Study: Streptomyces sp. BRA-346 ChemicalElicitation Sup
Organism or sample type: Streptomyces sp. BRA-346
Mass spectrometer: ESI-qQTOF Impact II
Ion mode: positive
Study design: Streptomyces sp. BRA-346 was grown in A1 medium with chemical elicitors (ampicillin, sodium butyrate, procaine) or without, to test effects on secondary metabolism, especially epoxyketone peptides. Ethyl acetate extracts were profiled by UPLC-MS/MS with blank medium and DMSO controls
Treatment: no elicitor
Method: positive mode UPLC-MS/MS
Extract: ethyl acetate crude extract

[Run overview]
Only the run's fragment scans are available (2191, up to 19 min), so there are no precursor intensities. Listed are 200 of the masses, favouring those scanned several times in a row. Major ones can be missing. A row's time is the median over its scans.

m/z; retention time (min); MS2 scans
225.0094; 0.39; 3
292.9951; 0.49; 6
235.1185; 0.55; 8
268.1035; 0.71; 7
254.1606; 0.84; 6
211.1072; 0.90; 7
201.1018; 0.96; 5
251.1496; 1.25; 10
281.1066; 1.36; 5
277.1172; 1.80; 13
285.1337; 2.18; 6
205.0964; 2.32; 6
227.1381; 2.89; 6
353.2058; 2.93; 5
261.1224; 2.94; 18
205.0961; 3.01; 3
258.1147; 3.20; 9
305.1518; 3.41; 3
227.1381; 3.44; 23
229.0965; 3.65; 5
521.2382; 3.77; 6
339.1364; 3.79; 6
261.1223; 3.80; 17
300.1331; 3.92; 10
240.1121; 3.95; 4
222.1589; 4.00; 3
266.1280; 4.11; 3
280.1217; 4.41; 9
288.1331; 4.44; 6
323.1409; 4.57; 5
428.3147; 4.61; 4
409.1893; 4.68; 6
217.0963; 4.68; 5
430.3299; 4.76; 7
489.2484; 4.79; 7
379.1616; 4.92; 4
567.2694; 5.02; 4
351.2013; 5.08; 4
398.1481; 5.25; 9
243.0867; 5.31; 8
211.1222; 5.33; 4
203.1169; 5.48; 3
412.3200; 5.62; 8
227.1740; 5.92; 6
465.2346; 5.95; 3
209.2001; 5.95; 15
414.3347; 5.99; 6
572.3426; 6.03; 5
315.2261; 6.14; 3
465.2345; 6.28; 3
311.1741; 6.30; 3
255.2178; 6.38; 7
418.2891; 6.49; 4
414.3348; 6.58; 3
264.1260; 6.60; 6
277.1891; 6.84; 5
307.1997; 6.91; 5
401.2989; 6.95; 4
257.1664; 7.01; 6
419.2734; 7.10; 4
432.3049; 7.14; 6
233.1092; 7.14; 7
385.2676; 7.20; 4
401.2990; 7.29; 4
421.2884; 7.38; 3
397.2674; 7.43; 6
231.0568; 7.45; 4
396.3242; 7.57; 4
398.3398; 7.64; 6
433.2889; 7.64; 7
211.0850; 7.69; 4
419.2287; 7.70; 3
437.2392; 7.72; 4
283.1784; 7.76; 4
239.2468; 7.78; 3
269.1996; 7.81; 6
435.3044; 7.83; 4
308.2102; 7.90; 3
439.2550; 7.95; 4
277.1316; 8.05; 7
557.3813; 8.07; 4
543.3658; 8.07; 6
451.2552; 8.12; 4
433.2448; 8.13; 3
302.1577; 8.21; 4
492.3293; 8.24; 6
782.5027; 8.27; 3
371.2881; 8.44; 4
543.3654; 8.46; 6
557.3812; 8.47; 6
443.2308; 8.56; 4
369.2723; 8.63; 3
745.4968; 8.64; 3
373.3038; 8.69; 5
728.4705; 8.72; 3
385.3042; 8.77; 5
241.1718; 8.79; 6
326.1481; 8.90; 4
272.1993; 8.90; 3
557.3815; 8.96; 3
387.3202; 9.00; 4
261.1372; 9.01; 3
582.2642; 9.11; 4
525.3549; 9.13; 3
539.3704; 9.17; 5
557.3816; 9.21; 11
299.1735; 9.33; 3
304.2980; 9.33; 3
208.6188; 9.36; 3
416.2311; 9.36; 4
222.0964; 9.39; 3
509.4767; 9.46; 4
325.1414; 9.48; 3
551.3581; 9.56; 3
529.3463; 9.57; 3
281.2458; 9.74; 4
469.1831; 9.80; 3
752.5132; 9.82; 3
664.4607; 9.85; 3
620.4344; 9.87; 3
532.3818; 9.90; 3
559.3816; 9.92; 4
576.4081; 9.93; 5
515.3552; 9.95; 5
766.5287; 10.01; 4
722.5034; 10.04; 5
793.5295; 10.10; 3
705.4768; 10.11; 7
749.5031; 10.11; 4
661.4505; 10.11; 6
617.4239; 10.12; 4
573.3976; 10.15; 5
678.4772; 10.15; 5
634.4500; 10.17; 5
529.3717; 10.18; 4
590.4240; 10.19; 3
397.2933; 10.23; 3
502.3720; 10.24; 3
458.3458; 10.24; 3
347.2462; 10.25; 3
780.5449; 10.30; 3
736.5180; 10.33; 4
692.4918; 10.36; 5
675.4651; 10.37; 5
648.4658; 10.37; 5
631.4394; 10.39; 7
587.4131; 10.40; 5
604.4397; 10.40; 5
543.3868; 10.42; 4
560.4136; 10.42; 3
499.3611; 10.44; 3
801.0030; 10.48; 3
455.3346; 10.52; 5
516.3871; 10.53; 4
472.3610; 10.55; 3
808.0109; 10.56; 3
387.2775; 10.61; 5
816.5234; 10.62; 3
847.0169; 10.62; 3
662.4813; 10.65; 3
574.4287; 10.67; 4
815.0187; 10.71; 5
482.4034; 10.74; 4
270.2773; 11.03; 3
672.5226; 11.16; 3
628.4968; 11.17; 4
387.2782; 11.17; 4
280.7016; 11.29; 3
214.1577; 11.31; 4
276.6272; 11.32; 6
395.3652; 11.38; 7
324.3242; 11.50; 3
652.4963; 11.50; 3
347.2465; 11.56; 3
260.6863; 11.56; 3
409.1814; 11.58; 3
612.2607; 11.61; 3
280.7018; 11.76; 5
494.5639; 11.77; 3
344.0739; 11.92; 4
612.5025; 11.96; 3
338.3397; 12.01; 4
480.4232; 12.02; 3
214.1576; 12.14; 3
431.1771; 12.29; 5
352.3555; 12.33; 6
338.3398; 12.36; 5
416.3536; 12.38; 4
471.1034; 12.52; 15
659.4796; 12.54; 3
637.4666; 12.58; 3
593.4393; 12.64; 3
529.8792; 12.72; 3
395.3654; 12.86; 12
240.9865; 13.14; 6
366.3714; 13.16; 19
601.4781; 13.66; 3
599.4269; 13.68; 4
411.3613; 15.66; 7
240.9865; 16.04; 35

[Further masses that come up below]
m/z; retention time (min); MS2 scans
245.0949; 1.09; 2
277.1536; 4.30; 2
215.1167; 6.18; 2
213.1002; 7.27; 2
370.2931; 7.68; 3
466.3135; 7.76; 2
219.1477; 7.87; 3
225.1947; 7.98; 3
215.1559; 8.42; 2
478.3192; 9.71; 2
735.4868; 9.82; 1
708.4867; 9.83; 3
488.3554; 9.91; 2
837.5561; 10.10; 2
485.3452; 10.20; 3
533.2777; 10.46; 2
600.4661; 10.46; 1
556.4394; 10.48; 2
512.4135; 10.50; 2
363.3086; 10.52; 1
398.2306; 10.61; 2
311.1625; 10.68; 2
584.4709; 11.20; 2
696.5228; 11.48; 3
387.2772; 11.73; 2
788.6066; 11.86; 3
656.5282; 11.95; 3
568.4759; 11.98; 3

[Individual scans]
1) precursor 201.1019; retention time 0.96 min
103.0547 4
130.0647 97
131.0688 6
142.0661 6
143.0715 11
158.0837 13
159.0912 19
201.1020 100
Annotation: [M+H]+ of C12H12N2O; best candidate, uncertain: N-(quinolin-4-ylmethyl)acetamide, CC(=O)NCc1ccnc2ccccc12. Confidence 0.69. Class: Quinolines and derivatives.
Peak formulas, by exact mass: m/z 201.1020 C12H13N2O+ precursor; m/z 159.0912 C10H11N2+ (loss of C2H2O); m/z 158.0837 C10H10N2+•; m/z 143.0715 C10H9N+•; m/z 130.0647 C9H8N+ (loss of C3H5NO); m/z 103.0547 C8H7+ (loss of C4H6N2O)
Chance of each structure for C12H12N2O [M+H]+: 0.69 N-(quinolin-4-ylmethyl)acetamide, CC(=O)NCc1ccnc2ccccc12; 0.31 not listed

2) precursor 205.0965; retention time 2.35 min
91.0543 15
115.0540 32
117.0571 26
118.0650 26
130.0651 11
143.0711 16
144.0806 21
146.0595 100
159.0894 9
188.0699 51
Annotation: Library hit: Tryptophan; C11H12N2O2; [M+H]+; NC(Cc1c[nH]c2ccccc12)C(=O)O. Compound class: Organoheterocyclic compounds > Indoles and derivatives.
Peak formulas, by exact mass: m/z 188.0699 C11H10NO2+ (loss of NH3); m/z 146.0595 C9H8NO+ (loss of C2H5NO); m/z 144.0806 C10H10N+ (loss of CH3NO2); m/z 130.0651 C9H8N+ indolylmethyl (quinolinium); m/z 118.0650 C8H8N+ (loss of C3H5NO2); m/z 117.0571 C8H7N+•; m/z 115.0540 C9H7+ (loss of C2H6N2O2); m/z 91.0543 C7H7+

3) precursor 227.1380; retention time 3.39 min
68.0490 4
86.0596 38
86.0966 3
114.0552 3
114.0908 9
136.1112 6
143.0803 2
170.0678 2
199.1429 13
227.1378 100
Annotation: Neutral formula C11H18N2O3 ([M+H]+); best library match cyclo(L-Leu-L-4-Hyp), SMILES C1(=O)C(CC(C)C)NC(=O)C2CC(O)CN12. No standard was run, so an isomer is possible. Class: Organic acids and derivatives / Carboxylic acids and derivatives.
Peak formulas, by exact mass: m/z 227.1378 C11H19N2O3+ precursor; m/z 199.1429 C10H19N2O2+ (loss of CO); m/z 143.0803 C6H11N2O2+ (loss of C5H8O); m/z 136.1112 C9H14N+ (loss of C2H5NO3); m/z 114.0908 C6H12NO+; m/z 114.0552 C5H8NO2+; m/z 86.0966 C5H12N+; m/z 86.0596 C4H8NO+; m/z 68.0490 C4H6N+

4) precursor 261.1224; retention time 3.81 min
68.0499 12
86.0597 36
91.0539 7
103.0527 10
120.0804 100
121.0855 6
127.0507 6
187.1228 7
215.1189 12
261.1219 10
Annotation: [M+H]+ of C14H16N2O3. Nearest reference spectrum cyclo(-L-Phe-D-6-Hyp), O=C1C(Cc2ccccc2)NC(=O)C2(O)CCCN12; the fit is partial, so an isomer is as likely. The spectrum does not separate it from cyclo(Phe-4-Hyp) (O=C1NC(Cc2ccccc2)C(=O)N2CC(O)CC12). Compound class: Carboxylic acids and derivatives.
Peak formulas, by exact mass: m/z 261.1219 C14H17N2O3+ precursor; m/z 187.1228 C12H15N2+ (loss of C2H2O3); m/z 120.0804 C8H10N+; m/z 91.0539 C7H7+; m/z 86.0597 C4H8NO+; m/z 68.0499 C4H6N+

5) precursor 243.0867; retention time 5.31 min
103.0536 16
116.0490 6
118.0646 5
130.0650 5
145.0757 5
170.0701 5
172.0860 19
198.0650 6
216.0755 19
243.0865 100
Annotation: Neutral formula C12H10N4O2 ([M+H]+); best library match lumichrome, SMILES c1c(C)c(C)cc2nc3c(=O)[nH]c(=O)[nH]c3nc12. Belongs to Organoheterocyclic compounds > Pteridines and derivatives.
Peak formulas, by exact mass: m/z 243.0865 C12H11N4O2+ precursor; m/z 216.0755 C11H10N3O2+ (loss of HCN); m/z 198.0650 C11H8N3O+ (loss of CH3NO); m/z 172.0860 C10H10N3+ (loss of C2HNO2); m/z 170.0701 C10H8N3+ (loss of C2H3NO2); m/z 145.0757 C9H9N2+ (loss of C3H2N2O2); m/z 130.0650 C9H8N+; m/z 118.0646 C8H8N+; m/z 116.0490 C8H6N+; m/z 103.0536 C8H7+

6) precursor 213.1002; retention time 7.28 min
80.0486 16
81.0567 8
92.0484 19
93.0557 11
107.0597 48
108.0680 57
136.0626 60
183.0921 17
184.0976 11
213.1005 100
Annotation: Likely N-(4-anilinophenyl)formamide, O=CNc1ccc(Nc2ccccc2)cc1 (C13H12N2O, [M+H]+). Confidence 0.74. Class: Benzene and substituted derivatives.
Peak formulas, by exact mass: m/z 213.1005 C13H13N2O+ precursor; m/z 184.0976 C12H12N2+•; m/z 136.0626 C7H8N2O+•; m/z 108.0680 C6H8N2+•; m/z 107.0597 C6H7N2+; m/z 92.0484 C6H6N+; m/z 80.0486 C5H6N+
Chance of each structure for C13H12N2O [M+H]+: 0.74 N-(4-anilinophenyl)formamide, O=CNc1ccc(Nc2ccccc2)cc1; 0.26 not listed

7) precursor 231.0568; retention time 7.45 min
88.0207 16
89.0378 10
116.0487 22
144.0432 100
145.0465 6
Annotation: [M+H]+ of C12H10N2OS; best candidate, uncertain: 3-(4,5-dihydro-1,3-thiazole-2-carbonyl)-1H-indole, O=C(C1=NCCS1)c1c[nH]c2ccccc12. Confidence 0.56. Class: Indoles and derivatives.
Peak formulas, by exact mass: m/z 144.0432 C9H6NO+ (loss of C3H5NS); m/z 116.0487 C8H6N+; m/z 89.0378 C7H5+; m/z 88.0207 C3H6NS+
Chance of each structure for C12H10N2OS [M+H]+: 0.56 3-(4,5-dihydro-1,3-thiazole-2-carbonyl)-1H-indole, O=C(C1=NCCS1)c1c[nH]c2ccccc12; 0.44 not listed

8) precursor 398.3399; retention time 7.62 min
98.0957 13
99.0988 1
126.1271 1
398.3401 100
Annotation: Likely Solanidine, CC1CCC2C(C)C3C(CC4C5CC=C6CC(O)CCC6(C)C5CCC43C)N2C1 (C27H43NO, [M+H]+). Confidence 0.72. Class: Steroids and steroid derivatives.
Peak formulas, by exact mass: m/z 398.3401 C27H44NO+ precursor; m/z 126.1271 C8H16N+; m/z 98.0957 C6H12N+
Chance of each structure for C27H43NO [M+H]+: 0.72 Solanidine, CC1CCC2C(C)C3C(CC4C5CC=C6CC(O)CCC6(C)C5CCC43C)N2C1; 0.09 CC1CCC2C(C)C3C(CC4C5CCC6=CC(O)CCC6(C)C5CCC43C)N2C1; 0.04 Veralinine, CC1CCC(C(C)C2(C)CCC3C2=CCC2C3CC=C3CC(O)CCC32C)NC1; 0.15 not listed

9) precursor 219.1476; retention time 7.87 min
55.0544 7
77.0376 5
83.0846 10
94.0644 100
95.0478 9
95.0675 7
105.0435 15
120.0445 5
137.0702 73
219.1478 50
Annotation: Likely 1-cyclohexyl-3-phenylurea, O=C(Nc1ccccc1)NC1CCCCC1 (C13H18N2O, [M+H]+). Confidence 0.76. Class: Benzene and substituted derivatives.
Peak formulas, by exact mass: m/z 219.1478 C13H19N2O+ precursor; m/z 137.0702 C7H9N2O+ (loss of C6H10); m/z 120.0445 C7H6NO+ (loss of C6H13N); m/z 105.0435 C6H5N2+; m/z 95.0478 C6H7O+; m/z 94.0644 C6H8N+; m/z 83.0846 C6H11+; m/z 77.0376 C6H5+ phenyl; m/z 55.0544 C4H7+
Chance of each structure for C13H18N2O [M+H]+: 0.76 1-cyclohexyl-3-phenylurea, O=C(Nc1ccccc1)NC1CCCCC1; 0.24 not listed

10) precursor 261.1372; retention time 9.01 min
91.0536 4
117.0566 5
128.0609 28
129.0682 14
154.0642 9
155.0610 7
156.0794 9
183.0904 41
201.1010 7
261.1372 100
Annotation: Tentatively 2,5-dibenzylpyrazine, c1ccc(Cc2cnc(Cc3ccccc3)cn2)cc1 or a related isomer (C18H16N2, [M+H]+). Confidence 0.58.
Peak formulas, by exact mass: m/z 261.1372 C18H17N2+ precursor; m/z 183.0904 C12H11N2+ (loss of C6H6); m/z 156.0794 C11H10N+; m/z 154.0642 C11H8N+; m/z 128.0609 C10H8+•; m/z 117.0566 C8H7N+•; m/z 91.0536 C7H7+
Chance of each structure for C18H16N2 [M+H]+: 0.37 2,5-dibenzylpyrazine, c1ccc(Cc2cnc(Cc3ccccc3)cn2)cc1; 0.04 4,6-dibenzylpyrimidine, c1ccc(Cc2cc(Cc3ccccc3)ncn2)cc1; 0.59 not listed

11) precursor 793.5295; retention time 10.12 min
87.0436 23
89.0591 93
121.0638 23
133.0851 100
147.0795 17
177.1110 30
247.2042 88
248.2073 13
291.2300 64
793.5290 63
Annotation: Tentatively CCCCCCCCCc1ccc(OCCOCCOCCOCCOCCOCCOCCOCCOCCOCCOCCOCCOCCO)cc1 or a related isomer (C41H76O14, [M+H]+). Confidence 0.52. Class: Phenol ethers.
Peak formulas, by exact mass: m/z 793.5290 C41H77O14+ precursor; m/z 291.2300 C19H31O2+; m/z 247.2042 C17H27O+; m/z 177.1110 C8H17O4+; m/z 147.0795 C10H11O+; m/z 133.0851 C6H13O3+; m/z 121.0638 C8H9O+; m/z 89.0591 C4H9O2+; m/z 87.0436 C4H7O2+
Chance of each structure for C41H76O14 [M+H]+: 0.31 CCCCCCCCCc1ccc(OCCOCCOCCOCCOCCOCCOCCOCCOCCOCCOCCOCCOCCO)cc1; 0.05 CCC(C)CCC(CC)c1ccc(OCCOCCOCCOCCOCCOCCOCCOCCOCCOCCOCCOCCOCCO)cc1; 0.03 CCCCCCC(C)(C)c1ccc(OCCOCCOCCOCCOCCOCCOCCOCCOCCOCCOCCOCCOCCO)cc1; 0.61 not listed

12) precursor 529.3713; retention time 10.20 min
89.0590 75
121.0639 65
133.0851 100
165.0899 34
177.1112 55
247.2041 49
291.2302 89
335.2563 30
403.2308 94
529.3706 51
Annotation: Tentatively CCCCCCC(C)(C)c1ccc(OCCOCCOCCOCCOCCOCCOCCO)cc1 or a related isomer (C29H52O8, [M+H]+). Confidence 0.50.
Peak formulas, by exact mass: m/z 529.3706 C29H53O8+ precursor; m/z 403.2308 C20H35O8+; m/z 335.2563 C21H35O3+; m/z 291.2302 C19H31O2+; m/z 247.2041 C17H27O+; m/z 165.0899 C10H13O2+; m/z 121.0639 C8H9O+
Chance of each structure for C29H52O8 [M+H]+: 0.09 CCCCCCC(C)(C)c1ccc(OCCOCCOCCOCCOCCOCCOCCO)cc1; 0.08 CCCCCCCCCc1ccc(OCCOCCOCCOCCOCCOCCOCCO)cc1; 0.83 not listed

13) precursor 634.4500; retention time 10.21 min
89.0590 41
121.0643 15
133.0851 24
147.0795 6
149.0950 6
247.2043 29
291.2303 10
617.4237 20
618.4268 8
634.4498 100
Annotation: Tentative: Nonoxynol-9 (C33H60O10, [M+NH4]+), CCCCCCCCCc1ccc(OCCOCCOCCOCCOCCOCCOCCOCCOCCO)cc1, or a close isomer. Compound class: Benzenoids / Phenol ethers.
Peak formulas, by exact mass: m/z 634.4498 C33H64NO10+ precursor; m/z 617.4237 C33H61O10+ (loss of NH3); m/z 291.2303 C19H31O2+; m/z 247.2043 C17H27O+; m/z 149.0950 C10H13O+; m/z 147.0795 C10H11O+; m/z 133.0851 C6H13O3+; m/z 121.0643 C8H9O+; m/z 89.0590 C4H9O2+

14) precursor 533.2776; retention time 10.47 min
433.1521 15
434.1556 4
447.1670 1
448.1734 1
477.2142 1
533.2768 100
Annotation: [M+H]+, C35H36N2O3, CCCCN(CCCC)c1ccc2c(c1)Oc1cc(C)c(Nc3ccccc3)cc1C21OC(=O)c2ccccc21, 2-Anilino-3-methyl-6-(dibutylamino)fluoran [level 2]. Compound class: Organoheterocyclic compounds / Benzopyrans.
Peak formulas, by exact mass: m/z 533.2768 C35H37N2O3+ precursor; m/z 477.2142 C31H29N2O3+ (loss of C4H8); m/z 447.1670 C29H23N2O3+ (loss of C6H14); m/z 433.1521 C28H21N2O3+

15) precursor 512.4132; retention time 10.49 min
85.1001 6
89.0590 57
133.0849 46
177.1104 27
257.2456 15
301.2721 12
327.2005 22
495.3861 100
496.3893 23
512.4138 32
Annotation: Tentatively Dodecylheptaglycol, CCCCCCCCCCCCOCCOCCOCCOCCOCCOCCOCCO or a related isomer (C26H54O8, [M+NH4]+). Confidence 0.69. Class: Organooxygen compounds.
Peak formulas, by exact mass: m/z 512.4138 C26H58NO8+ precursor; m/z 495.3861 C26H55O8+ (loss of NH3); m/z 327.2005 C14H31O8+; m/z 257.2456 C16H33O2+; m/z 177.1104 C8H17O4+; m/z 133.0849 C6H13O3+; m/z 89.0590 C4H9O2+; m/z 85.1001 C6H13+

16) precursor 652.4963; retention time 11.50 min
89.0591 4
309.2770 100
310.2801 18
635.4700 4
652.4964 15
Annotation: Tentatively CCCCCCCCC=CCCCCCCCC(=O)OCCOCCOCCOCCOCCOCCOCCOCCO or a related isomer (C34H66O10, [M+NH4]+). Confidence 0.61. Class: Fatty Acyls.
Peak formulas, by exact mass: m/z 652.4964 C34H70NO10+ precursor; m/z 635.4700 C34H67O10+ (loss of NH3); m/z 309.2770 C20H37O2+

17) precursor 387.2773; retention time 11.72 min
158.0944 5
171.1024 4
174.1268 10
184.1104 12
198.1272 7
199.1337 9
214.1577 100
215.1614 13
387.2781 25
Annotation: Tentatively CC1=CC(C)(C)Nc2ccc(C(C)(C)c3ccc4c(c3)C(C)=CC(C)(C)N4)cc21 or a related isomer (C27H34N2, [M+H]+). Confidence 0.53.
Peak formulas, by exact mass: m/z 387.2781 C27H35N2+ precursor; m/z 214.1577 C15H20N+; m/z 198.1272 C14H16N+; m/z 184.1104 C13H14N+; m/z 174.1268 C12H16N+
Chance of each structure for C27H34N2 [M+H]+: 0.36 CC1=CC(C)(C)Nc2ccc(C(C)(C)c3ccc4c(c3)C(C)=CC(C)(C)N4)cc21; 0.07 CC1=CC(C)(C)Nc2cc(C(C)(C)c3ccc4c(c3)NC(C)(C)C=C4C)ccc21; 0.57 not listed

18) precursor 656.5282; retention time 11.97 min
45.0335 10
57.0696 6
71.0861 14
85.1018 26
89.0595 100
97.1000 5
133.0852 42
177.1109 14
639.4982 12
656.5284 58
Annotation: Tentatively CCCCCCCCCCCCCCCCOCCOCCOCCOCCOCCOCCOCCOCCOCCO or a related isomer (C34H70O10, [M+NH4]+). Confidence 0.69. Class: Organooxygen compounds.
Peak formulas, by exact mass: m/z 656.5284 C34H74NO10+ precursor; m/z 639.4982 C34H71O10+ (loss of NH3); m/z 97.1000 C7H13+; m/z 85.1018 C6H13+; m/z 71.0861 C5H11+; m/z 57.0696 C4H9+; m/z 45.0335 C2H5O+

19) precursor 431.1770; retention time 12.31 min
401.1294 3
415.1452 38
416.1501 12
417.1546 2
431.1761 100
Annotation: [M+H]+ of C26H26N2O2S; best candidate, uncertain: CC(C)(C)c1ccc2oc(-c3ccc(-c4nc5cc(C(C)(C)C)ccc5o4)s3)nc2c1. Confidence 0.59. Class: Benzoxazoles.
Peak formulas, by exact mass: m/z 431.1761 C26H27N2O2S+ precursor; m/z 415.1452 C25H23N2O2S+ (loss of CH4); m/z 401.1294 C24H21N2O2S+ (loss of C2H6)
Chance of each structure for C26H26N2O2S [M+H]+: 0.59 CC(C)(C)c1ccc2oc(-c3ccc(-c4nc5cc(C(C)(C)C)ccc5o4)s3)nc2c1; 0.05 CC1(C)CCN2CCC(C)(C)c3c2c1cc1cc(-c2nc4ccccc4s2)c(=O)oc31; 0.36 not listed

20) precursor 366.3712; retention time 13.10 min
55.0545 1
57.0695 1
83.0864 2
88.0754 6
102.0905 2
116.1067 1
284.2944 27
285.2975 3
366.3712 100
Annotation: [M+H]+ of C24H47NO; probably N-cyclohexyloctadecanamide, CCCCCCCCCCCCCCCCCC(=O)NC1CCCCC1 or a near isomer. Confidence 0.78. Class: Fatty Acyls.
Peak formulas, by exact mass: m/z 366.3712 C24H48NO+ precursor; m/z 284.2944 C18H38NO+ (loss of C6H10); m/z 116.1067 C6H14NO+; m/z 102.0905 C5H12NO+; m/z 88.0754 C4H10NO+; m/z 57.0695 C4H9+; m/z 55.0545 C4H7+

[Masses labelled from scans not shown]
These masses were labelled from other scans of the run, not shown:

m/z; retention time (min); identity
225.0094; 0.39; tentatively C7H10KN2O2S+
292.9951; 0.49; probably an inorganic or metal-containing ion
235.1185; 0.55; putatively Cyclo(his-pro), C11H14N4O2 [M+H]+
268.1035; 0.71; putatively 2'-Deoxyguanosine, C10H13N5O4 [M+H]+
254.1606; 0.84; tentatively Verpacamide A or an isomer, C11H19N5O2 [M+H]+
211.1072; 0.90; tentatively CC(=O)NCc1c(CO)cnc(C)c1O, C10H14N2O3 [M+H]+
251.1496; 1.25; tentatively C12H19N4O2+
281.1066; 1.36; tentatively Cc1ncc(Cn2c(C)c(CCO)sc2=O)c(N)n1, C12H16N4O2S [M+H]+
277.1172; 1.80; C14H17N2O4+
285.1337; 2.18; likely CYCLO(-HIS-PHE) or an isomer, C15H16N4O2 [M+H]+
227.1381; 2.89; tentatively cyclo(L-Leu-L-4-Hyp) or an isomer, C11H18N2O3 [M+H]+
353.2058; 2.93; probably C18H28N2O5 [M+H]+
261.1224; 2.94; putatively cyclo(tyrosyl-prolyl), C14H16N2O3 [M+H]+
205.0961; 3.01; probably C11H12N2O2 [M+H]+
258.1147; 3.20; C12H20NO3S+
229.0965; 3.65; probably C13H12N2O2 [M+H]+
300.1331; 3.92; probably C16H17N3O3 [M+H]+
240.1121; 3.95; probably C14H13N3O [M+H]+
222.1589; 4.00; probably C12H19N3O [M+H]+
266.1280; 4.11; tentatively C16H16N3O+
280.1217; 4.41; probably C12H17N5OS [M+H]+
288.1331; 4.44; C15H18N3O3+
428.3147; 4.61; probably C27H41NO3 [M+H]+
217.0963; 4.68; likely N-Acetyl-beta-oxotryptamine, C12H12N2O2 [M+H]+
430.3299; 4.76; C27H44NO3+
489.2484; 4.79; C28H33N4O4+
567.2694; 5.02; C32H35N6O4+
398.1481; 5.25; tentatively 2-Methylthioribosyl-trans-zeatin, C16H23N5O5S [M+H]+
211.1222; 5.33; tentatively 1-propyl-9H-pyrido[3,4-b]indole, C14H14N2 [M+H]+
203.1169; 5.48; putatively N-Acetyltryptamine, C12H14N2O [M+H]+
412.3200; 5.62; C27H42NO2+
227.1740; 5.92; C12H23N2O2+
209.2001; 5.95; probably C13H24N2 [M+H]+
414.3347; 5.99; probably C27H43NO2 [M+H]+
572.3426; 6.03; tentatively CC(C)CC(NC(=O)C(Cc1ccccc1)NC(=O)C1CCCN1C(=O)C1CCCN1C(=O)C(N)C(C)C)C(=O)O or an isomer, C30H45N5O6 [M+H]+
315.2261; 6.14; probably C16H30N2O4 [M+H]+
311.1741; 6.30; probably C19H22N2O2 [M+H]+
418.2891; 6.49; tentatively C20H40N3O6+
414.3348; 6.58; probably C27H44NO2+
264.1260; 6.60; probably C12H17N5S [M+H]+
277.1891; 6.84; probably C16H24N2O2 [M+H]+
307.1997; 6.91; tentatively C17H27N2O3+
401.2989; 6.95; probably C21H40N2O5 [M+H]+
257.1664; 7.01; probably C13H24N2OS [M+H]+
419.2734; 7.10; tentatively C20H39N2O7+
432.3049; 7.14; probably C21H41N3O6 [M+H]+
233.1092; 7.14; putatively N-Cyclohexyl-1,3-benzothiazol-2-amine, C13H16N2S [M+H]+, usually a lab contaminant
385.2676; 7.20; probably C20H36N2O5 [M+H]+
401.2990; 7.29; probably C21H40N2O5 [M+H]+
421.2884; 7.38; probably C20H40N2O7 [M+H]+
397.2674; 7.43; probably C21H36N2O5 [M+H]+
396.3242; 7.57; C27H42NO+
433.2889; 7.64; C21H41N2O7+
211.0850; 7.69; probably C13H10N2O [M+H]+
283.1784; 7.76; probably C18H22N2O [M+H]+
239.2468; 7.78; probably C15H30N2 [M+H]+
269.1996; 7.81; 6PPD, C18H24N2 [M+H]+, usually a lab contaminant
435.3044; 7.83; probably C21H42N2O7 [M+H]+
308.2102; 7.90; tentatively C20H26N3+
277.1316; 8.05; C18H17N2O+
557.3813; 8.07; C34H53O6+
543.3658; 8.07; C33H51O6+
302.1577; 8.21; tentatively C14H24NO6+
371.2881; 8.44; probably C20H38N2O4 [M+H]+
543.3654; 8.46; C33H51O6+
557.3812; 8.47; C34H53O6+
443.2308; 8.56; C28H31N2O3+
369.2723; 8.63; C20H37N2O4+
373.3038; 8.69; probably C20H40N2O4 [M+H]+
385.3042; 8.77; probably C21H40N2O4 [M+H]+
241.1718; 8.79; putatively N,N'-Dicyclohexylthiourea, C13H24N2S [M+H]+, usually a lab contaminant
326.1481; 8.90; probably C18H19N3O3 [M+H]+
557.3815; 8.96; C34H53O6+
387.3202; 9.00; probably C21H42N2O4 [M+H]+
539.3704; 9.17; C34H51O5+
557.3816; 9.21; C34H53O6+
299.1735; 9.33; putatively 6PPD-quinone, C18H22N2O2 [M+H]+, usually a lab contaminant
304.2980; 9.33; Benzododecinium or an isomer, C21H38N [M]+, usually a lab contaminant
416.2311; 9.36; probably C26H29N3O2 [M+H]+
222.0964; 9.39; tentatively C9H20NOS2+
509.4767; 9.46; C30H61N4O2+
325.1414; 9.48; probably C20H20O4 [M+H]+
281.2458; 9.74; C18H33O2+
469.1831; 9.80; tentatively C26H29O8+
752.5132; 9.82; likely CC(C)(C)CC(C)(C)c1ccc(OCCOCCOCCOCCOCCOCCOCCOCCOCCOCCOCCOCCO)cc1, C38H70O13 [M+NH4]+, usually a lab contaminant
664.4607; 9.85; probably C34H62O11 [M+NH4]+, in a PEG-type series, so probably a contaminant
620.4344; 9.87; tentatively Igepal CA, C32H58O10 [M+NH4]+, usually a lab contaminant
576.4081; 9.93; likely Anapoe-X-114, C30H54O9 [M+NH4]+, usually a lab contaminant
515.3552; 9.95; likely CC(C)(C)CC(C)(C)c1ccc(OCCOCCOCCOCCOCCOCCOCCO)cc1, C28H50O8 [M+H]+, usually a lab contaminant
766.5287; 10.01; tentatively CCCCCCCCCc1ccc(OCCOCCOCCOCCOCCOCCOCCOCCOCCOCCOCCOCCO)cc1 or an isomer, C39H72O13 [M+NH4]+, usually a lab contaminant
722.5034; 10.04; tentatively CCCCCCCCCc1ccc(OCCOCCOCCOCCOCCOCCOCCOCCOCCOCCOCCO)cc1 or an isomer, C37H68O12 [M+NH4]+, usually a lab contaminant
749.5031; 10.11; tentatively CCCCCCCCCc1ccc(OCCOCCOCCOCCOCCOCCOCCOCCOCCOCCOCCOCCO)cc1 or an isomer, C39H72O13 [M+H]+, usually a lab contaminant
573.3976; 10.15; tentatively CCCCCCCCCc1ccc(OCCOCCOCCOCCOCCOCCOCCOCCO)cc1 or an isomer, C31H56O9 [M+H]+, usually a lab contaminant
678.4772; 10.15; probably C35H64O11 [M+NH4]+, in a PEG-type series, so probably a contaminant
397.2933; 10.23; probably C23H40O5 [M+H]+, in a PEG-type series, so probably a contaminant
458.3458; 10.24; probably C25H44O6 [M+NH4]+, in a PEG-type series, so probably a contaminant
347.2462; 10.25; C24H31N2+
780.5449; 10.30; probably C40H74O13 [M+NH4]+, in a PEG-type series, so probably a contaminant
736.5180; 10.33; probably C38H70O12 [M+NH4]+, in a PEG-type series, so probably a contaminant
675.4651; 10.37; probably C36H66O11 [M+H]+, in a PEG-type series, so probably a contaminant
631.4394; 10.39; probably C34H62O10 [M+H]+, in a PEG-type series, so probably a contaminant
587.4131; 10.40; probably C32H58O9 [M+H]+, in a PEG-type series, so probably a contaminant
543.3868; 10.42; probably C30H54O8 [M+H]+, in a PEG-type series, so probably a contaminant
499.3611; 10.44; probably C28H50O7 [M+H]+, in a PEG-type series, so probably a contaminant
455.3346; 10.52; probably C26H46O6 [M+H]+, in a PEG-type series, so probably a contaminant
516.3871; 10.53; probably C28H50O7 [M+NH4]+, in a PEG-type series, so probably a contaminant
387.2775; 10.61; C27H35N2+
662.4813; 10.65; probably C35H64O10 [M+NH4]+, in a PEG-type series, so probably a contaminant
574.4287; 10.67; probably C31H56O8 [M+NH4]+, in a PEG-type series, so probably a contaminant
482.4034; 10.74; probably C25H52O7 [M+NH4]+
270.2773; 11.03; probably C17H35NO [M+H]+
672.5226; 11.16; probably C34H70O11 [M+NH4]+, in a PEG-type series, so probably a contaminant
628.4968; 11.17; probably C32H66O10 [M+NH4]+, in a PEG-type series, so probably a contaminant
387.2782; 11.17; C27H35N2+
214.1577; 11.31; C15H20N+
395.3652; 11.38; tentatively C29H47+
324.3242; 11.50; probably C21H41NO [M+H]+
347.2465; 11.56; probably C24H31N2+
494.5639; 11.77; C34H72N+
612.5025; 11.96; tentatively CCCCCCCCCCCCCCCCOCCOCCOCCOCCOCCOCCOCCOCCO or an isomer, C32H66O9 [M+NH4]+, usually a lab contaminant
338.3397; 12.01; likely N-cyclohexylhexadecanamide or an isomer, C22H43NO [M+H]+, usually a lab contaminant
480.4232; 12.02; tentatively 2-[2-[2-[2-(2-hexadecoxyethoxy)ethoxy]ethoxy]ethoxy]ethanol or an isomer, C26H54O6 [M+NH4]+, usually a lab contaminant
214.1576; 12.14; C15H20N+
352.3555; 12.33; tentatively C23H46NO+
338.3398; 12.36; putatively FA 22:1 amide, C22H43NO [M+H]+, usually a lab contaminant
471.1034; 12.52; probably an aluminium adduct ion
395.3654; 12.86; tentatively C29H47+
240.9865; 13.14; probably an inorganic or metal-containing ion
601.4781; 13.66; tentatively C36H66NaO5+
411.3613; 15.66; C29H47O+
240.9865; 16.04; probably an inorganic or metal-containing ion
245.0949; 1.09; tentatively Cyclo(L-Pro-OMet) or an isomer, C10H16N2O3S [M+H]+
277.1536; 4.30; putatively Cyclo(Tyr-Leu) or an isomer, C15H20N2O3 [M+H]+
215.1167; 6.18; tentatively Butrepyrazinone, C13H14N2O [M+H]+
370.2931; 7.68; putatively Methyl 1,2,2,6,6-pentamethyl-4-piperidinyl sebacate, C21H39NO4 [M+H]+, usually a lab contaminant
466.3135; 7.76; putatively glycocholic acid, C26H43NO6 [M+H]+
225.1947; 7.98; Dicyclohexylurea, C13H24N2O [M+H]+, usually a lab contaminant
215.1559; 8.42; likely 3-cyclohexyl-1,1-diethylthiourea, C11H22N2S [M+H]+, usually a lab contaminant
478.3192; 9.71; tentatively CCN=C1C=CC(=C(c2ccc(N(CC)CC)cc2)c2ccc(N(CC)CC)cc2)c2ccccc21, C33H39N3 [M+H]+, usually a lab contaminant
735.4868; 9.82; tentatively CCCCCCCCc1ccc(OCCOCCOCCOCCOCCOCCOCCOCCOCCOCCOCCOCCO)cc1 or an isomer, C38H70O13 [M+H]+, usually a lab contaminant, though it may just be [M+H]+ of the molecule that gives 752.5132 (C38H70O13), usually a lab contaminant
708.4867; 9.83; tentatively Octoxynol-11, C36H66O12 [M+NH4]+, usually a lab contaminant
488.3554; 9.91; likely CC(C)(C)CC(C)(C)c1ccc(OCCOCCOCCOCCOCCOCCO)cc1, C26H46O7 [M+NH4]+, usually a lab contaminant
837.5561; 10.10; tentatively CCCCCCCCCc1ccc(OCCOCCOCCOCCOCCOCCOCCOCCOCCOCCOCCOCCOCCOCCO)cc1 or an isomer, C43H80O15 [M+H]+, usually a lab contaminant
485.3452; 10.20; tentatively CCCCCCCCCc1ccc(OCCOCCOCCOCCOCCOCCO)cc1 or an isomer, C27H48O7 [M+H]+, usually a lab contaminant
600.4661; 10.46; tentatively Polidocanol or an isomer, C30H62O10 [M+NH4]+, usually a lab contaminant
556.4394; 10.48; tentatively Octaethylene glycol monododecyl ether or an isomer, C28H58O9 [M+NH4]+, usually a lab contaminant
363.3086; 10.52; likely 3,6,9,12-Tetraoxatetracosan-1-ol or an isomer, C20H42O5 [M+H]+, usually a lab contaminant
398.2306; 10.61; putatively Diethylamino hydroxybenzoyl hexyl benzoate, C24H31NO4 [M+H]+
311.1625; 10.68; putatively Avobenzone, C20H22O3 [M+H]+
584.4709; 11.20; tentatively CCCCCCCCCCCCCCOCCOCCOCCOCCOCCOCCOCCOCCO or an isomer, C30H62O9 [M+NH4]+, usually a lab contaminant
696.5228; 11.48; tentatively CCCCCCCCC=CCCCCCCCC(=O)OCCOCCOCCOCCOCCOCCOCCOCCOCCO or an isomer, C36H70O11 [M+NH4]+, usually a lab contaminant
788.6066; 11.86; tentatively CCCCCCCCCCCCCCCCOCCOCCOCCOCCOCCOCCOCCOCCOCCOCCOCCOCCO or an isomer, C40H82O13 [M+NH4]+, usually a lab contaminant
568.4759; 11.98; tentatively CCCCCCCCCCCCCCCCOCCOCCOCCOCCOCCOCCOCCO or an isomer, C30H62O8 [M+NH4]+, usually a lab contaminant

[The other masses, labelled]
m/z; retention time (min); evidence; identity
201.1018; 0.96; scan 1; tentatively N-(quinolin-4-ylmethyl)acetamide, C12H12N2O [M+H]+
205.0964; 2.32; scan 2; putatively Tryptophan, C11H12N2O2 [M+H]+
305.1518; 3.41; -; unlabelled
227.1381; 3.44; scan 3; putatively cyclo(L-Leu-L-4-Hyp) or an isomer, C11H18N2O3 [M+H]+
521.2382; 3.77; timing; probably [2M+H]+ of the molecule that gives 261.1223 (tentatively cyclo(-L-Phe-D-6-Hyp) or an isomer)
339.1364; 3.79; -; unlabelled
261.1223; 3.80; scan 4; tentatively cyclo(-L-Phe-D-6-Hyp) or an isomer, C14H16N2O3 [M+H]+
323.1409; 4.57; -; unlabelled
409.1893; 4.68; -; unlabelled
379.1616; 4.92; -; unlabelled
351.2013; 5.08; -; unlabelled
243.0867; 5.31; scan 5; putatively lumichrome, C12H10N4O2 [M+H]+
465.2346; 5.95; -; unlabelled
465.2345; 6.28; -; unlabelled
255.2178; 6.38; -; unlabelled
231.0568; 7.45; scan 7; tentatively 3-(4,5-dihydro-1,3-thiazole-2-carbonyl)-1H-indole, C12H10N2OS [M+H]+
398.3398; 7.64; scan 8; likely Solanidine, C27H43NO [M+H]+
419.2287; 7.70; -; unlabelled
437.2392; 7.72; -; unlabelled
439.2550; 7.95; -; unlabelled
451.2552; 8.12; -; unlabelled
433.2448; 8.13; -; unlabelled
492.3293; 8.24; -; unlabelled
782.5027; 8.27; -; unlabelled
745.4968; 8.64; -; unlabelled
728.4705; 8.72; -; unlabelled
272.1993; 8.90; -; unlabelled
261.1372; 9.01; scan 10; tentatively 2,5-dibenzylpyrazine or an isomer, C18H16N2 [M+H]+
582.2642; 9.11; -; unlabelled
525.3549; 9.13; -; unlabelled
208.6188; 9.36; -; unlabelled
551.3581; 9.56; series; probably an ethoxylated polymer, one of a series 44.026 Da apart in neutral mass
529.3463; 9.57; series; probably an ethoxylated polymer, one of a series 44.026 Da apart in neutral mass
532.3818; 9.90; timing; probably [M+NH4]+ of the molecule that gives 515.3552 (C28H50O8), usually a lab contaminant
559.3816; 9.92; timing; probably [M+H]+ of the molecule that gives 576.4081 (likely Anapoe-X-114), usually a lab contaminant
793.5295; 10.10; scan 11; tentatively CCCCCCCCCc1ccc(OCCOCCOCCOCCOCCOCCOCCOCCOCCOCCOCCOCCOCCO)cc1 or an isomer, C41H76O14 [M+H]+, usually a lab contaminant
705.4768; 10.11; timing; probably [M+H]+ of the molecule that gives 722.5034 (C37H68O12), usually a lab contaminant
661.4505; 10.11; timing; probably [M+H]+ of the molecule that gives 678.4772 (C35H64O11), in a PEG-type series, so probably a contaminant
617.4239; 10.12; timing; probably [M+H]+ of the molecule that gives 634.4500 (tentatively Nonoxynol-9 or an isomer), usually a lab contaminant
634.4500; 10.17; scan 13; tentatively Nonoxynol-9 or an isomer, C33H60O10 [M+NH4]+, usually a lab contaminant
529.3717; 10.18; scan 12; tentatively CCCCCCC(C)(C)c1ccc(OCCOCCOCCOCCOCCOCCOCCO)cc1 or an isomer, C29H52O8 [M+H]+, usually a lab contaminant
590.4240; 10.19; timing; probably [M+NH4]+ of the molecule that gives 573.3976 (tentatively CCCCCCCCCc1ccc(OCCOCCOCCOCCOCCOCCOCCOCCO)cc1 or an isomer), usually a lab contaminant
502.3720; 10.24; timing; probably [M+NH4]+ of the molecule that gives 485.3452 (tentatively CCCCCCCCCc1ccc(OCCOCCOCCOCCOCCOCCO)cc1 or an isomer), usually a lab contaminant
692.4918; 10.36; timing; probably [M+NH4]+ of the molecule that gives 675.4651 (C36H66O11), in a PEG-type series, so probably a contaminant
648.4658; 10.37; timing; probably [M+NH4]+ of the molecule that gives 631.4394 (C34H62O10), in a PEG-type series, so probably a contaminant
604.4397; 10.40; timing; probably [M+NH4]+ of the molecule that gives 587.4131 (C32H58O9), in a PEG-type series, so probably a contaminant
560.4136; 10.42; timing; probably [M+NH4]+ of the molecule that gives 543.3868 (C30H54O8), in a PEG-type series, so probably a contaminant
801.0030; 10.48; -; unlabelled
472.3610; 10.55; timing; probably [M+NH4]+ of the molecule that gives 455.3346 (C26H46O6), in a PEG-type series, so probably a contaminant
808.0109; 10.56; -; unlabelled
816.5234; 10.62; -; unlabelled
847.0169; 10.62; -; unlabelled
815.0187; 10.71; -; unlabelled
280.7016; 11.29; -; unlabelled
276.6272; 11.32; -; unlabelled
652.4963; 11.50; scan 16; tentatively CCCCCCCCC=CCCCCCCCC(=O)OCCOCCOCCOCCOCCOCCOCCOCCO or an isomer, C34H66O10 [M+NH4]+, usually a lab contaminant
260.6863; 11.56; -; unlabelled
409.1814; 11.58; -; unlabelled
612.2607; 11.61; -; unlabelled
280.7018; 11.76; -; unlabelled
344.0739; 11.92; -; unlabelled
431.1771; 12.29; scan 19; tentatively CC(C)(C)c1ccc2oc(-c3ccc(-c4nc5cc(C(C)(C)C)ccc5o4)s3)nc2c1, C26H26N2O2S [M+H]+, usually a lab contaminant
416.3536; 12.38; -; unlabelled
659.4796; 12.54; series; probably an ethoxylated polymer, one of a series 44.026 Da apart in neutral mass
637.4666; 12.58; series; probably an ethoxylated polymer, one of a series 44.026 Da apart in neutral mass
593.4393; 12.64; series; probably an ethoxylated polymer, one of a series 44.026 Da apart in neutral mass
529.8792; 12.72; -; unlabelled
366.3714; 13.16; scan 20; likely N-cyclohexyloctadecanamide or an isomer, C24H47NO [M+H]+, usually a lab contaminant
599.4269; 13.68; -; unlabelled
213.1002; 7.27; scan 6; likely N-(4-anilinophenyl)formamide, C13H12N2O [M+H]+, usually a lab contaminant
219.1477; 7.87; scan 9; likely 1-cyclohexyl-3-phenylurea, C13H18N2O [M+H]+
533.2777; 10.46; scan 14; putatively 2-Anilino-3-methyl-6-(dibutylamino)fluoran, C35H36N2O3 [M+H]+, usually a lab contaminant
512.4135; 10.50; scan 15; tentatively Dodecylheptaglycol or an isomer, C26H54O8 [M+NH4]+, usually a lab contaminant
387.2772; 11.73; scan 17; tentatively CC1=CC(C)(C)Nc2ccc(C(C)(C)c3ccc4c(c3)C(C)=CC(C)(C)N4)cc21 or an isomer, C27H34N2 [M+H]+, usually a lab contaminant
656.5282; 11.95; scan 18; tentatively CCCCCCCCCCCCCCCCOCCOCCOCCOCCOCCOCCOCCOCCOCCO or an isomer, C34H70O10 [M+NH4]+, usually a lab contaminant

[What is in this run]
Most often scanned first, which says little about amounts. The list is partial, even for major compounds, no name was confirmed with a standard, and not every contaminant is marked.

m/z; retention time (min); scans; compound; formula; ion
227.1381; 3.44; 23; putatively cyclo(L-Leu-L-4-Hyp) or an isomer; C11H18N2O3; [M+H]+
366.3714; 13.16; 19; likely N-cyclohexyloctadecanamide or an isomer, usually a lab contaminant; C24H47NO; [M+H]+
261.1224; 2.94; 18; putatively cyclo(tyrosyl-prolyl); C14H16N2O3; [M+H]+
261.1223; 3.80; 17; tentatively cyclo(-L-Phe-D-6-Hyp) or an isomer; C14H16N2O3; [M+H]+
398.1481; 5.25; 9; tentatively 2-Methylthioribosyl-trans-zeatin; C16H23N5O5S; [M+H]+
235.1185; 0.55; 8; putatively Cyclo(his-pro); C11H14N4O2; [M+H]+
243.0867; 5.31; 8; putatively lumichrome; C12H10N4O2; [M+H]+
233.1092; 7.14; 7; putatively N-Cyclohexyl-1,3-benzothiazol-2-amine, usually a lab contaminant; C13H16N2S; [M+H]+
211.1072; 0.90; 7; tentatively CC(=O)NCc1c(CO)cnc(C)c1O; C10H14N2O3; [M+H]+
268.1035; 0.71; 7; putatively 2'-Deoxyguanosine; C10H13N5O4; [M+H]+
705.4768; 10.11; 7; tentatively CCCCCCCCCc1ccc(OCCOCCOCCOCCOCCOCCOCCOCCOCCOCCOCCO)cc1 or an isomer, usually a lab contaminant; C37H68O12; probably [M+H]+
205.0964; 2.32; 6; putatively Tryptophan; C11H12N2O2; [M+H]+
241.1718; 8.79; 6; putatively N,N'-Dicyclohexylthiourea, usually a lab contaminant; C13H24N2S; [M+H]+
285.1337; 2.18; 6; likely CYCLO(-HIS-PHE) or an isomer; C15H16N4O2; [M+H]+
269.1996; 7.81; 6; 6PPD, usually a lab contaminant; C18H24N2; [M+H]+
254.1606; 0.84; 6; tentatively Verpacamide A or an isomer; C11H19N5O2; [M+H]+
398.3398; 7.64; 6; likely Solanidine; C27H43NO; [M+H]+
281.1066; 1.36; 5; tentatively Cc1ncc(Cn2c(C)c(CCO)sc2=O)c(N)n1; C12H16N4O2S; [M+H]+
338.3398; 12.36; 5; putatively FA 22:1 amide, usually a lab contaminant; C22H43NO; [M+H]+
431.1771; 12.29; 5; tentatively CC(C)(C)c1ccc2oc(-c3ccc(-c4nc5cc(C(C)(C)C)ccc5o4)s3)nc2c1, usually a lab contaminant; C26H26N2O2S; [M+H]+
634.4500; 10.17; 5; tentatively Nonoxynol-9 or an isomer, usually a lab contaminant; C33H60O10; [M+NH4]+
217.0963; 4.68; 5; likely N-Acetyl-beta-oxotryptamine; C12H12N2O2; [M+H]+
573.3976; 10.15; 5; tentatively CCCCCCCCCc1ccc(OCCOCCOCCOCCOCCOCCOCCOCCO)cc1 or an isomer, usually a lab contaminant; C31H56O9; [M+H]+
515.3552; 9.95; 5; likely CC(C)(C)CC(C)(C)c1ccc(OCCOCCOCCOCCOCCOCCOCCO)cc1, usually a lab contaminant; C28H50O8; [M+H]+
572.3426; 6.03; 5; tentatively CC(C)CC(NC(=O)C(Cc1ccccc1)NC(=O)C1CCCN1C(=O)C1CCCN1C(=O)C(N)C(C)C)C(=O)O or an isomer; C30H45N5O6; [M+H]+
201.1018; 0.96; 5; tentatively N-(quinolin-4-ylmethyl)acetamide; C12H12N2O; [M+H]+
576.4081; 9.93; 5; likely Anapoe-X-114, usually a lab contaminant; C30H54O9; [M+NH4]+
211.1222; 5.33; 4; tentatively 1-propyl-9H-pyrido[3,4-b]indole; C14H14N2; [M+H]+
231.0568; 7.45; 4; tentatively 3-(4,5-dihydro-1,3-thiazole-2-carbonyl)-1H-indole; C12H10N2OS; [M+H]+
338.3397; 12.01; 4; likely N-cyclohexylhexadecanamide or an isomer, usually a lab contaminant; C22H43NO; [M+H]+
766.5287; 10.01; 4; tentatively CCCCCCCCCc1ccc(OCCOCCOCCOCCOCCOCCOCCOCCOCCOCCOCCOCCO)cc1 or an isomer, usually a lab contaminant; C39H72O13; [M+NH4]+
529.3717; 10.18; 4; tentatively CCCCCCC(C)(C)c1ccc(OCCOCCOCCOCCOCCOCCOCCO)cc1 or an isomer, usually a lab contaminant; C29H52O8; [M+H]+
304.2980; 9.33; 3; Benzododecinium or an isomer, usually a lab contaminant; C21H38N; [M]+
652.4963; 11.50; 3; tentatively CCCCCCCCC=CCCCCCCCC(=O)OCCOCCOCCOCCOCCOCCOCCOCCO or an isomer, usually a lab contaminant; C34H66O10; [M+NH4]+
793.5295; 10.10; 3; tentatively CCCCCCCCCc1ccc(OCCOCCOCCOCCOCCOCCOCCOCCOCCOCCOCCOCCOCCO)cc1 or an isomer, usually a lab contaminant; C41H76O14; [M+H]+
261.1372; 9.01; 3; tentatively 2,5-dibenzylpyrazine or an isomer; C18H16N2; [M+H]+
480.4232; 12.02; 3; tentatively 2-[2-[2-[2-(2-hexadecoxyethoxy)ethoxy]ethoxy]ethoxy]ethanol or an isomer, usually a lab contaminant; C26H54O6; [M+NH4]+
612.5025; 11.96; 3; tentatively CCCCCCCCCCCCCCCCOCCOCCOCCOCCOCCOCCOCCOCCO or an isomer, usually a lab contaminant; C32H66O9; [M+NH4]+
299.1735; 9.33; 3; putatively 6PPD-quinone, usually a lab contaminant; C18H22N2O2; [M+H]+
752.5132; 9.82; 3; likely CC(C)(C)CC(C)(C)c1ccc(OCCOCCOCCOCCOCCOCCOCCOCCOCCOCCOCCOCCO)cc1, usually a lab contaminant; C38H70O13; [M+NH4]+
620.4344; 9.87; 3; tentatively Igepal CA, usually a lab contaminant; C32H58O10; [M+NH4]+
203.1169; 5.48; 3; putatively N-Acetyltryptamine; C12H14N2O; [M+H]+
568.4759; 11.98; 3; tentatively CCCCCCCCCCCCCCCCOCCOCCOCCOCCOCCOCCOCCO or an isomer, usually a lab contaminant; C30H62O8; [M+NH4]+
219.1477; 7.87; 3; likely 1-cyclohexyl-3-phenylurea; C13H18N2O; [M+H]+
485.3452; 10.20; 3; tentatively CCCCCCCCCc1ccc(OCCOCCOCCOCCOCCOCCO)cc1 or an isomer, usually a lab contaminant; C27H48O7; [M+H]+
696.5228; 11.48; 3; tentatively CCCCCCCCC=CCCCCCCCC(=O)OCCOCCOCCOCCOCCOCCOCCOCCOCCO or an isomer, usually a lab contaminant; C36H70O11; [M+NH4]+
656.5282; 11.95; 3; tentatively CCCCCCCCCCCCCCCCOCCOCCOCCOCCOCCOCCOCCOCCOCCO or an isomer, usually a lab contaminant; C34H70O10; [M+NH4]+
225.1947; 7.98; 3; Dicyclohexylurea, usually a lab contaminant; C13H24N2O; [M+H]+
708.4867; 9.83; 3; tentatively Octoxynol-11, usually a lab contaminant; C36H66O12; [M+NH4]+
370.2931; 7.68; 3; putatively Methyl 1,2,2,6,6-pentamethyl-4-piperidinyl sebacate, usually a lab contaminant; C21H39NO4; [M+H]+
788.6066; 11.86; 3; tentatively CCCCCCCCCCCCCCCCOCCOCCOCCOCCOCCOCCOCCOCCOCCOCCOCCOCCO or an isomer, usually a lab contaminant; C40H82O13; [M+NH4]+
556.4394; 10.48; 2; tentatively Octaethylene glycol monododecyl ether or an isomer, usually a lab contaminant; C28H58O9; [M+NH4]+
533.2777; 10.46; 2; putatively 2-Anilino-3-methyl-6-(dibutylamino)fluoran, usually a lab contaminant; C35H36N2O3; [M+H]+
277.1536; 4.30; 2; putatively Cyclo(Tyr-Leu) or an isomer; C15H20N2O3; [M+H]+
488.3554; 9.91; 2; likely CC(C)(C)CC(C)(C)c1ccc(OCCOCCOCCOCCOCCOCCO)cc1, usually a lab contaminant; C26H46O7; [M+NH4]+
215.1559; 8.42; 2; likely 3-cyclohexyl-1,1-diethylthiourea, usually a lab contaminant; C11H22N2S; [M+H]+
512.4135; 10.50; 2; tentatively Dodecylheptaglycol or an isomer, usually a lab contaminant; C26H54O8; [M+NH4]+
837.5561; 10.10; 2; tentatively CCCCCCCCCc1ccc(OCCOCCOCCOCCOCCOCCOCCOCCOCCOCCOCCOCCOCCOCCO)cc1 or an isomer, usually a lab contaminant; C43H80O15; [M+H]+
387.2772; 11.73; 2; tentatively CC1=CC(C)(C)Nc2ccc(C(C)(C)c3ccc4c(c3)C(C)=CC(C)(C)N4)cc21 or an isomer, usually a lab contaminant; C27H34N2; [M+H]+
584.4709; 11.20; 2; tentatively CCCCCCCCCCCCCCOCCOCCOCCOCCOCCOCCOCCOCCO or an isomer, usually a lab contaminant; C30H62O9; [M+NH4]+
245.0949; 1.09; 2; tentatively Cyclo(L-Pro-OMet) or an isomer; C10H16N2O3S; [M+H]+
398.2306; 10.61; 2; putatively Diethylamino hydroxybenzoyl hexyl benzoate; C24H31NO4; [M+H]+
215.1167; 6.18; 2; tentatively Butrepyrazinone; C13H14N2O; [M+H]+
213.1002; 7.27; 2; likely N-(4-anilinophenyl)formamide, usually a lab contaminant; C13H12N2O; [M+H]+
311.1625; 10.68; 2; putatively Avobenzone; C20H22O3; [M+H]+
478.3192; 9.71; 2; tentatively CCN=C1C=CC(=C(c2ccc(N(CC)CC)cc2)c2ccc(N(CC)CC)cc2)c2ccccc21, usually a lab contaminant; C33H39N3; [M+H]+
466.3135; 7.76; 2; putatively glycocholic acid; C26H43NO6; [M+H]+
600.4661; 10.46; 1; tentatively Polidocanol or an isomer, usually a lab contaminant; C30H62O10; [M+NH4]+
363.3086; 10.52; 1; likely 3,6,9,12-Tetraoxatetracosan-1-ol or an isomer, usually a lab contaminant; C20H42O5; [M+H]+